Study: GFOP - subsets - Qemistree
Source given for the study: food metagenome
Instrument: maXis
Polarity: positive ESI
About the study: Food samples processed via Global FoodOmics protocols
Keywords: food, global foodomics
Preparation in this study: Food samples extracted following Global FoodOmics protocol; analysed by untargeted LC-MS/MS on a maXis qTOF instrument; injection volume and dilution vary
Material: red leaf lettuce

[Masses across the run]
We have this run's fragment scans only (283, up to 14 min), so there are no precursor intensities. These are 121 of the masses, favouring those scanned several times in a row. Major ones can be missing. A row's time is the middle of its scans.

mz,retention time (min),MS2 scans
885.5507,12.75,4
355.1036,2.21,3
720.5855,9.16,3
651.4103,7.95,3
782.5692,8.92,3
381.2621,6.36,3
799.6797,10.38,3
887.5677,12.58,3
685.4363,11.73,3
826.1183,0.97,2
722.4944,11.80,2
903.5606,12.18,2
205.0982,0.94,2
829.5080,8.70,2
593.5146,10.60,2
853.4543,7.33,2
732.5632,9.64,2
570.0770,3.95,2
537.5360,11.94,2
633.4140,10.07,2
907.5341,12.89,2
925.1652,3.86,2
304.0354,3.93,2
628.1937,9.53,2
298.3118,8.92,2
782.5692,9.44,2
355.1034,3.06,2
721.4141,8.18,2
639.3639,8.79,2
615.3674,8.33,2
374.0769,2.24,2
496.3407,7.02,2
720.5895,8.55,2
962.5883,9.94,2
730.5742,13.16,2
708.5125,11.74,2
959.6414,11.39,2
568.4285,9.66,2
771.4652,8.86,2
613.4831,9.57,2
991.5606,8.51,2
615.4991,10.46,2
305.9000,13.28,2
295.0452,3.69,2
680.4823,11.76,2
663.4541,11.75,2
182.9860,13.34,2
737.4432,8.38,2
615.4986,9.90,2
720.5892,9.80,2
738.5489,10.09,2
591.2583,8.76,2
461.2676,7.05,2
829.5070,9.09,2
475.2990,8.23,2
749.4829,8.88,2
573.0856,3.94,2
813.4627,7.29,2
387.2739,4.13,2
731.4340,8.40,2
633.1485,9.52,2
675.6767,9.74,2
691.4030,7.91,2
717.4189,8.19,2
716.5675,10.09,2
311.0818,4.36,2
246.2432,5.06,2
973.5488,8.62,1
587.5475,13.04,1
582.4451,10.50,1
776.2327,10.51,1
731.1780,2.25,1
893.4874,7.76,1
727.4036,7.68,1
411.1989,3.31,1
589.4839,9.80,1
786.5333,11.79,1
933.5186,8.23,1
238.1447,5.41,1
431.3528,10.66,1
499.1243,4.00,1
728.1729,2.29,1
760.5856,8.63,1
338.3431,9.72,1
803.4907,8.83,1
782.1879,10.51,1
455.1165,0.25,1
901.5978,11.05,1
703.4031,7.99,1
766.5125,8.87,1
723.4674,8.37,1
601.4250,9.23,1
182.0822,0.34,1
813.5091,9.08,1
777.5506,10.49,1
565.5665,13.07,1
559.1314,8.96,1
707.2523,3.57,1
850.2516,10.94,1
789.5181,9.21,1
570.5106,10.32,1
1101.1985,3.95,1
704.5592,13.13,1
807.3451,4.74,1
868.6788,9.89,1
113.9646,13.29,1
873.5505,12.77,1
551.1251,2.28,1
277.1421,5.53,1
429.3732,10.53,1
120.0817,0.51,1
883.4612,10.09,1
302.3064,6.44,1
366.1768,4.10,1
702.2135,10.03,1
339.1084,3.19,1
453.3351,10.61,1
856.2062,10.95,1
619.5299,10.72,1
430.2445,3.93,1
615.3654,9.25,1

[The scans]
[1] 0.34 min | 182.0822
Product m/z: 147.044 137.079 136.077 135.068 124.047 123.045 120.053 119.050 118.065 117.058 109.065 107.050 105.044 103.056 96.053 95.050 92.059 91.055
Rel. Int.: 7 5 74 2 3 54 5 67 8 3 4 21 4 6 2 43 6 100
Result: Losses: CH2O2 (formic acid (or H2O + CO)) to 136.077, C2H5NO2 (glycine) to 107.050. Marker ions: 136.077 tyrosine immonium, 107.050 hydroxybenzyl, 91.055 benzyl/tropylium. Level 2: Tyrosine | C9H11NO3 | [M+H]+ | NC(Cc1ccc(O)cc1)C(=O)O

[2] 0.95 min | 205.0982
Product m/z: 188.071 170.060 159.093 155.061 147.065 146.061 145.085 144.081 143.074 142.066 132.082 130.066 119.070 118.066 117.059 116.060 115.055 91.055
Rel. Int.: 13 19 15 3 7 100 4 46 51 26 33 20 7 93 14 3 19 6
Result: Assigned product ions: 146.061 C9H8NO+, 118.066 C8H8N+. [M+H]+, C11H12N2O2, C(c1c[nH]c2ccccc12)C(N)C(=O)O, Tryptophan [level 2] No standard was run, so an isomer is possible.

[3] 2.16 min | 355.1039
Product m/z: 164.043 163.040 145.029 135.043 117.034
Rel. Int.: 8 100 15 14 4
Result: Assigned product ions: 163.040 C9H7O3+, 145.029 C9H5O2+. [M+H]+ of Chlorogenic Acid (C16H18O9); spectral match. O=C(C=Cc1ccc(O)c(O)c1)OC1CC(O)(C(=O)O)CC(O)C1O Could also be Cryptochlorogenic acid (O=C(C=Cc1ccc(O)c(O)c1)OC1C(O)CC(O)(C(=O)O)CC1O).

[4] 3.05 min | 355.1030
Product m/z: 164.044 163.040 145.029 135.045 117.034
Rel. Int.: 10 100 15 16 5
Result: Marker ions: 163.040 caffeoyl acylium. [M+H]+, C16H18O9, O=C(C=Cc1ccc(O)c(O)c1)OC1CC(O)(C(=O)O)CC(O)C1O, Chlorogenic Acid [level 2] The isomer Cryptochlorogenic acid (O=C(C=Cc1ccc(O)c(O)c1)OC1C(O)CC(O)(C(=O)O)CC1O) fits about as well.

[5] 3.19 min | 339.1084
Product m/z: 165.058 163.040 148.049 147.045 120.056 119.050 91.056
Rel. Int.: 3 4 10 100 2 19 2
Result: Assigned product ions: 147.045 C9H7O2+, 119.050 C8H7O+. Tentatively 4-P-Coumaroylquinic acid, O=C(C=Cc1ccc(O)cc1)OC1C(O)CC(O)(C(=O)O)CC1O or a related isomer (C16H18O8, [M+H]+). Estimated probability 0.58.

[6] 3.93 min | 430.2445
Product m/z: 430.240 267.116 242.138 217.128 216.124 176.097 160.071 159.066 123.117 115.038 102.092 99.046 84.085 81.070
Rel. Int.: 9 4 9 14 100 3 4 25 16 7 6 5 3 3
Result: Fragments: 216.124 C10H18NO4+, 159.066 C7H11O4+, 123.117 C9H15+, 102.092 C5H12NO+, 99.046 C5H7O2+. Likely COC(=O)CCC(=O)OCCN1C(C)(C)CC(OC(=O)CCC(=O)OC)CC1(C)C (C21H35NO8, [M+H]+). Estimated probability 0.78.
Candidates for C21H35NO8 [M+H]+, with the chance of each:
COC(=O)CCC(=O)OCCN1C(C)(C)CC(OC(=O)CCC(=O)OC)CC1(C)C: 0.78
other: 0.22

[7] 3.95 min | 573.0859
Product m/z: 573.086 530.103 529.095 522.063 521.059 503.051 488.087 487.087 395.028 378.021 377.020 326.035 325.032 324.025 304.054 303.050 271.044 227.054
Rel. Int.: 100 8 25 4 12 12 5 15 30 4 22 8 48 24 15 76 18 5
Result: Fragment formulas: 503.051 C22H15O14+, 395.028 C16H11O12+, 325.032 C15H10NaO7+, 271.044 C9H12NaO8+, 227.054 C8H12NaO6+. [M+Na]+ of C24H22O15; probably Quercetin 3-O-malonylglucoside, O=C(O)CC(=O)OCC1OC(Oc2c(-c3ccc(O)c(O)c3)oc3cc(O)cc(O)c3c2=O)C(O)C(O)C1O or a near isomer. Estimated probability 0.88. Likely class: Flavonoids.

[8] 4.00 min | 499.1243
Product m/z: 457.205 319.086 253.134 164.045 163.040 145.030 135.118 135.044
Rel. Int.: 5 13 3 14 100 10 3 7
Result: Fragment formulas: 319.086 C16H15O7+, 163.040 C9H7O3+, 145.030 C9H5O2+, 135.044 C8H7O2+. Tentatively Isochlorogenic acid A, O=C(C=Cc1ccc(O)c(O)c1)OC1CC(O)(C(=O)O)CC(OC(=O)C=Cc2ccc(O)c(O)c2)C1O (C25H24O12, [M+H-H2O]+). Estimated probability 0.64.
Candidates, with the chance of each:
Isochlorogenic acid A, O=C(C=Cc1ccc(O)c(O)c1)OC1CC(O)(C(=O)O)CC(OC(=O)C=Cc2ccc(O)c(O)c2)C1O as [M+H-H2O]+: 0.64
3,4-di-O-caffeoylquinic acid, O=C(C=Cc1ccc(O)c(O)c1)OC1CC(O)(C(=O)O)CC(O)C1OC(=O)C=Cc1ccc(O)c(O)c1 as [M+H-H2O]+: 0.06
Cynarin, O=C(C=Cc1ccc(O)c(O)c1)OC1CC(OC(=O)C=Cc2ccc(O)c(O)c2)(C(=O)O)CC(O)C1O as [M+H-H2O]+: 0.06
3,4-Dicaffeoyl-1,5-quinolactone, O=C(C=Cc1ccc(O)c(O)c1)OC1CC2(O)CC(OC2=O)C1OC(=O)C=Cc1ccc(O)c(O)c1 as [M+H]+: 0.05
other: 0.19

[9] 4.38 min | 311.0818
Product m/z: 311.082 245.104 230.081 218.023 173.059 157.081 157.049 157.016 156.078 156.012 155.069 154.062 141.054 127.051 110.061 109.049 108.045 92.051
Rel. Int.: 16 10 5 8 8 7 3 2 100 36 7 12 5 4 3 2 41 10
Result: Assigned product ions: 156.078 C6H10N3O2+, 156.012 C6H6NO2S+, 154.062 C6H8N3O2+, 108.045 C6H6NO+. Likely Sulfadimethoxine, COc1cc(NS(=O)(=O)c2ccc(N)cc2)nc(OC)n1 (C12H14N4O4S, [M+H]+). Estimated probability 0.79.
Candidates for C12H14N4O4S [M+H]+, with the chance of each:
Sulfadimethoxine, COc1cc(NS(=O)(=O)c2ccc(N)cc2)nc(OC)n1: 0.79
sulphamoprine, COc1cc(OC)nc(NS(=O)(=O)c2ccc(N)cc2)n1: 0.09
Sulfadoxine, COc1ncnc(NS(=O)(=O)c2ccc(N)cc2)c1OC: 0.05
other: 0.07

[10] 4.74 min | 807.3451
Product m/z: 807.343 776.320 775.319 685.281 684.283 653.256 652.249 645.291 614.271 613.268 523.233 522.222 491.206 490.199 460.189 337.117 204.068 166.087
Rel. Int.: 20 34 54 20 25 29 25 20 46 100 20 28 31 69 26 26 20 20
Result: Peaks explained: 775.319 C40H47N4O12+, 490.199 C27H28N3O6+. Tentatively C=CC1=C(C)C(Cc2[nH]c(C3c4[nH]c(Cc5[nH]c(C=O)c(C)c5CCOC5OC(CO)C(O)C(O)C5O)c(C)c4C(=O)C3C(=O)OC)c(CCC(=O)O)c2C)NC1=O or a related isomer (C41H50N4O13, [M+H]+). Estimated probability 0.62.

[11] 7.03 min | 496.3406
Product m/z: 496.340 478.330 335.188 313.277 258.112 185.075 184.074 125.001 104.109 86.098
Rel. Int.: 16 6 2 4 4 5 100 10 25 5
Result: Fragments: 184.074 C5H15NO4P+, 125.001 C2H6O4P+. [M+H]+ of LPC 16:0, C24H50NO7P (rule-based lipid annotation).

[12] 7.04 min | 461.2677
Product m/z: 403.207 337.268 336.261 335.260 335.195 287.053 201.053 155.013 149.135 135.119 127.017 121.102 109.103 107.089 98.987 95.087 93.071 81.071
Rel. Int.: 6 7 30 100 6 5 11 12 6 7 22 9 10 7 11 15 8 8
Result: Fragment formulas: 335.260 C21H35O3+, 127.017 C2H8O4P+, 95.087 C7H11+. Ion C23H42O7P+, likely [M+H]+ of C23H41O7P; structure open. Estimated probability 0.98.
Candidates for C23H41O7P [M+H]+, with the chance of each:
CCC=CCC=CCC=CCCCCCCCC(=O)OCC(O)COP(=O)(O)OCC: 0.44
CCC=CCC=CCC=CCCCCCCCC(=O)OC(CO)COP(=O)(O)OCC (in silico): 0.04
other: 0.52

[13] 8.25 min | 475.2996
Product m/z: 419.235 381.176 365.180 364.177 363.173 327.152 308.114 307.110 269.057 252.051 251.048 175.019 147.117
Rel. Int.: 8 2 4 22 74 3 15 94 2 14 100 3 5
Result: Fragment formulas: 419.235 C24H36O4P+, 363.173 C20H28O4P+, 307.110 C16H20O4P+, 251.048 C12H12O4P+, 147.117 C11H15+. Ion C28H44O4P+, likely [M+H]+ of C28H43O4P; structure open. Estimated probability 0.90.

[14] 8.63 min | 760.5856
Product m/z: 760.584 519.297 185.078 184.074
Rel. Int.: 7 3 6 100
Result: Lipid: PC 34:1 (C42H82NO8P, [M+H]+).

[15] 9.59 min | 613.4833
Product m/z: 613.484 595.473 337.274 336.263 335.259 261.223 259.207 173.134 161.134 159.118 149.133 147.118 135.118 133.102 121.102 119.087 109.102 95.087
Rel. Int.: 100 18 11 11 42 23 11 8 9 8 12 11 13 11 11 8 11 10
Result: Fragment formulas: 595.473 C39H63O4+, 337.274 C21H37O3+, 335.259 C21H35O3+, 261.223 C18H29O+, 149.133 C11H17+, 135.118 C10H15+. Ion C39H65O5+, likely [M+H]+ of C39H64O5; structure open. Estimated probability 0.96.

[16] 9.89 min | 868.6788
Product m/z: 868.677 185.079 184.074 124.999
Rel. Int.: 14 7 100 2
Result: [M+H]+ of PC 42:3, C50H94NO8P. Estimated probability 0.93.

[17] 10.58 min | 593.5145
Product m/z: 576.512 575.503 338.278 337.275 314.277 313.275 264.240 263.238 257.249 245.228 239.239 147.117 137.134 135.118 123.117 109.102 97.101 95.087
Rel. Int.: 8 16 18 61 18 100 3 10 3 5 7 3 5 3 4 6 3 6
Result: Fragments: 337.275 C21H37O3+, 313.275 C19H37O3+, 263.238 C18H31O+. Ion C37H69O5+, likely [M+H]+ of C37H68O5; structure open. Estimated probability 1.00.

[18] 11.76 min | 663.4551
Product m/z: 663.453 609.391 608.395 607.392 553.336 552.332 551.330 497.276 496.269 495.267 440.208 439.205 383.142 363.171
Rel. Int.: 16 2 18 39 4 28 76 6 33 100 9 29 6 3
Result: [M+H]+ of Tris(2,4-di-tert-butylphenyl)phosphate (C42H63O4P); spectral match. CC(C)(C)c1ccc(OP(=O)(Oc2ccc(C(C)(C)C)cc2C(C)(C)C)Oc2ccc(C(C)(C)C)cc2C(C)(C)C)c(C(C)(C)C)c1 Isomers are not excluded.

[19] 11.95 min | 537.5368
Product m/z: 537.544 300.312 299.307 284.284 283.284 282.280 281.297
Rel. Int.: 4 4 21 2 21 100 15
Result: Fragments: 299.307 C18H39N2O+, 282.280 C18H36NO+, 281.297 C18H37N2+. Tentatively N-[2-(hexadecanoylamino)ethyl]hexadecanamide, CCCCCCCCCCCCCCCC(=O)NCCNC(=O)CCCCCCCCCCCCCCC or a related isomer (C34H68N2O2, [M+H]+). Estimated probability 0.68.

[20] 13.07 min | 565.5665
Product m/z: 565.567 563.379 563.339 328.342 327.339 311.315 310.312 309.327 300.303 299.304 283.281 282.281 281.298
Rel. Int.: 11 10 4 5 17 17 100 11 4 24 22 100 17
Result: Assigned product ions: 327.339 C20H43N2O+, 310.312 C20H40NO+, 282.281 C18H36NO+, 281.298 C18H37N2+. Tentatively N-[2-(hexadecanoylamino)ethyl]octadecanamide, CCCCCCCCCCCCCCCCCC(=O)NCCNC(=O)CCCCCCCCCCCCCCC or a related isomer (C36H72N2O2, [M+H]+). Estimated probability 0.64.

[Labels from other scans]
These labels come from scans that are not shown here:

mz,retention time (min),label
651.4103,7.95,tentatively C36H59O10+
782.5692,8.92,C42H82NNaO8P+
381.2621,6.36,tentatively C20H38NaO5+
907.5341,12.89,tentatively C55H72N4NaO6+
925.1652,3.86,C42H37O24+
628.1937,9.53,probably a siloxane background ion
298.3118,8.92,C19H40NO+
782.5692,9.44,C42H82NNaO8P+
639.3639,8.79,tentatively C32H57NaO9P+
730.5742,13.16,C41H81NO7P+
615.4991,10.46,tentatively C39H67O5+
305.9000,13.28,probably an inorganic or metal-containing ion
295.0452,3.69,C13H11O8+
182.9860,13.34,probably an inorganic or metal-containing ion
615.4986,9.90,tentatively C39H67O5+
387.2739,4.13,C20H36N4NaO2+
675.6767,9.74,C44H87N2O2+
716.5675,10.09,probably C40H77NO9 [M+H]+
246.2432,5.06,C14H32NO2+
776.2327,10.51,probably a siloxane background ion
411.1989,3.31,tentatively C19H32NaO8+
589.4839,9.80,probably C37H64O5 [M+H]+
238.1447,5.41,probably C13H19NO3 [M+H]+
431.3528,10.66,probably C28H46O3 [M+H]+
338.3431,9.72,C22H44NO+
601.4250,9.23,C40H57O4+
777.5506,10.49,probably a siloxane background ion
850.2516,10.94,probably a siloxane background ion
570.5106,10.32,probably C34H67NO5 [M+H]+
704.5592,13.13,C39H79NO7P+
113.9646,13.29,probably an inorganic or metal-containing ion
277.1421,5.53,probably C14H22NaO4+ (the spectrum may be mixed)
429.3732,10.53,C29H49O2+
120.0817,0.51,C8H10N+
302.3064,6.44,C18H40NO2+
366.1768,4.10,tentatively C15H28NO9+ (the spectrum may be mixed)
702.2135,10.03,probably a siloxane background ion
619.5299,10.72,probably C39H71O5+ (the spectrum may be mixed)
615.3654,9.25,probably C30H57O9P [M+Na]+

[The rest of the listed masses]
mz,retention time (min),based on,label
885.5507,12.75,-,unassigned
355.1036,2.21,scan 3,"putatively Chlorogenic Acid or an isomer, C16H18O9 [M+H]+"
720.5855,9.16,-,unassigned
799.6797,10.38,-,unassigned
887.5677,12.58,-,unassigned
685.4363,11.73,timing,"probably [M+Na]+ of the molecule that gives 663.4541 (putatively Tris(2,4-di-tert-butylphenyl)phosphate), usually a lab contaminant"
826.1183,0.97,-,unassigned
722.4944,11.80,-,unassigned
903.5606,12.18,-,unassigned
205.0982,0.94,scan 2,"putatively Tryptophan, C11H12N2O2 [M+H]+"
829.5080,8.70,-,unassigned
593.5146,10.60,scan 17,probably C37H68O5 [M+H]+
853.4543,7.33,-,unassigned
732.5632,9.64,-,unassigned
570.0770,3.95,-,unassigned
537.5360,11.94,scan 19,"tentatively N-[2-(hexadecanoylamino)ethyl]hexadecanamide or an isomer, C34H68N2O2 [M+H]+, usually a lab contaminant"
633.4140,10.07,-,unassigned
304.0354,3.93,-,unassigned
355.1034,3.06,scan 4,"putatively Chlorogenic Acid or an isomer, C16H18O9 [M+H]+"
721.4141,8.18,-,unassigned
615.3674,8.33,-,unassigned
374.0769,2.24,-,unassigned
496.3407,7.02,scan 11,"LPC 16:0, C24H50NO7P [M+H]+"
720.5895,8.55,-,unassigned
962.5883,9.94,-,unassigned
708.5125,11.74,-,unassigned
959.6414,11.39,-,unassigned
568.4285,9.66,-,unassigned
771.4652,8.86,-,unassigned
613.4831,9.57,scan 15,probably C39H64O5 [M+H]+
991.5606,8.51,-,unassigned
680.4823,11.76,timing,"probably [M+NH4]+ of the molecule that gives 663.4541 (putatively Tris(2,4-di-tert-butylphenyl)phosphate), usually a lab contaminant"
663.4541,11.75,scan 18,"putatively Tris(2,4-di-tert-butylphenyl)phosphate, C42H63O4P [M+H]+, usually a lab contaminant"
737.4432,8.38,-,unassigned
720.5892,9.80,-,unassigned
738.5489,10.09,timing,probably [M+Na]+ of the molecule that gives 716.5675 (C40H77NO9)
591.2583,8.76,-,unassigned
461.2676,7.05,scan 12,probably C23H41O7P [M+H]+
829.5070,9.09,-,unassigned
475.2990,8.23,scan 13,probably C28H43O4P [M+H]+
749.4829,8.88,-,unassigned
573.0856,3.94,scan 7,"likely Quercetin 3-O-malonylglucoside or an isomer, C24H22O15 [M+Na]+"
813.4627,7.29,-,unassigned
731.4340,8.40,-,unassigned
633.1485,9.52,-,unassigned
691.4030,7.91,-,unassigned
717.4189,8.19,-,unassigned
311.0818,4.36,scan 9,"likely Sulfadimethoxine, C12H14N4O4S [M+H]+, often an added standard"
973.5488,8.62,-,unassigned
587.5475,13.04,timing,"probably [M+Na]+ of the molecule that gives 565.5665 (tentatively N-[2-(hexadecanoylamino)ethyl]octadecanamide or an isomer), usually a lab contaminant"
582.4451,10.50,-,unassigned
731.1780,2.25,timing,probably [2M+Na]+ of the molecule that gives 355.1036 (putatively Chlorogenic Acid or an isomer)
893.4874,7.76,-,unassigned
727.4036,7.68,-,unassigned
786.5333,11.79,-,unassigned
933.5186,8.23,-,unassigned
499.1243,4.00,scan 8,"tentatively Isochlorogenic acid A, C25H24O12 [M+H-H2O]+"
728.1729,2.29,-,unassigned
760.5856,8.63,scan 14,"PC 34:1, C42H82NO8P [M+H]+"
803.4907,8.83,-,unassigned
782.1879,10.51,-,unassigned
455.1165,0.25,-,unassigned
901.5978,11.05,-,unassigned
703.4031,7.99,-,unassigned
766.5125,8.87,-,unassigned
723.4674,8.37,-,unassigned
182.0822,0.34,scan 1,"putatively Tyrosine, C9H11NO3 [M+H]+"
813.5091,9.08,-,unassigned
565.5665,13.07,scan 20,"tentatively N-[2-(hexadecanoylamino)ethyl]octadecanamide or an isomer, C36H72N2O2 [M+H]+, usually a lab contaminant"
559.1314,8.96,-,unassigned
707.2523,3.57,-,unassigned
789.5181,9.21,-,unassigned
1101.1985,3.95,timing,probably [2M+H]+ of the molecule that gives 573.0856 (likely Quercetin 3-O-malonylglucoside or an isomer)
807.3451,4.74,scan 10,"tentatively C=CC1=C(C)C(Cc2[nH]c(C3c4[nH]c(Cc5[nH]c(C=O)c(C)c5CCOC5OC(CO)C(O)C(O)C5O)c(C)c4C(=O)C3C(=O)OC)c(CCC(=O)O)c2C)NC1=O or an isomer, C41H50N4O13 [M+H]+"
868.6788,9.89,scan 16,"PC 42:3, C50H94NO8P [M+H]+"
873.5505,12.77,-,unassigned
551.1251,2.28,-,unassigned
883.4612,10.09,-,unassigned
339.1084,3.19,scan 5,"tentatively 4-P-Coumaroylquinic acid or an isomer, C16H18O8 [M+H]+"
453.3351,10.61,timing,probably [M+Na]+ of the molecule that gives 431.3528 (C28H46O3)
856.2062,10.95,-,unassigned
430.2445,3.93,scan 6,"likely COC(=O)CCC(=O)OCCN1C(C)(C)CC(OC(=O)CCC(=O)OC)CC1(C)C, C21H35NO8 [M+H]+, usually a lab contaminant"

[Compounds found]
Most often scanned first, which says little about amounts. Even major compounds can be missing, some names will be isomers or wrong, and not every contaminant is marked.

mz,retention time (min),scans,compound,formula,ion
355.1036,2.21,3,putatively Chlorogenic Acid or an isomer,C16H18O9,[M+H]+
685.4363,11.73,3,"putatively Tris(2,4-di-tert-butylphenyl)phosphate, usually a lab contaminant",C42H63O4P,probably [M+Na]+
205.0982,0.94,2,putatively Tryptophan,C11H12N2O2,[M+H]+
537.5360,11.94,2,"tentatively N-[2-(hexadecanoylamino)ethyl]hexadecanamide or an isomer, usually a lab contaminant",C34H68N2O2,[M+H]+
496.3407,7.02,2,LPC 16:0,C24H50NO7P,[M+H]+
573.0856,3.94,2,likely Quercetin 3-O-malonylglucoside or an isomer,C24H22O15,[M+Na]+
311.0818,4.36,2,"likely Sulfadimethoxine, often an added standard",C12H14N4O4S,[M+H]+
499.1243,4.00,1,tentatively Isochlorogenic acid A,C25H24O12,[M+H-H2O]+
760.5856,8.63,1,PC 34:1,C42H82NO8P,[M+H]+
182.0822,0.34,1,putatively Tyrosine,C9H11NO3,[M+H]+
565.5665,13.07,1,"tentatively N-[2-(hexadecanoylamino)ethyl]octadecanamide or an isomer, usually a lab contaminant",C36H72N2O2,[M+H]+
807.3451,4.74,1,tentatively C=CC1=C(C)C(Cc2[nH]c(C3c4[nH]c(Cc5[nH]c(C=O)c(C)c5CCOC5OC(CO)C(O)C(O)C5O)c(C)c4C(=O)C3C(=O)OC)c(CCC(=O)O)c2C)NC1=O or an isomer,C41H50N4O13,[M+H]+
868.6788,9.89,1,PC 42:3,C50H94NO8P,[M+H]+
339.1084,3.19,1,tentatively 4-P-Coumaroylquinic acid or an isomer,C16H18O8,[M+H]+
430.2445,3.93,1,"likely COC(=O)CCC(=O)OCCN1C(C)(C)CC(OC(=O)CCC(=O)OC)CC1(C)C, usually a lab contaminant",C21H35NO8,[M+H]+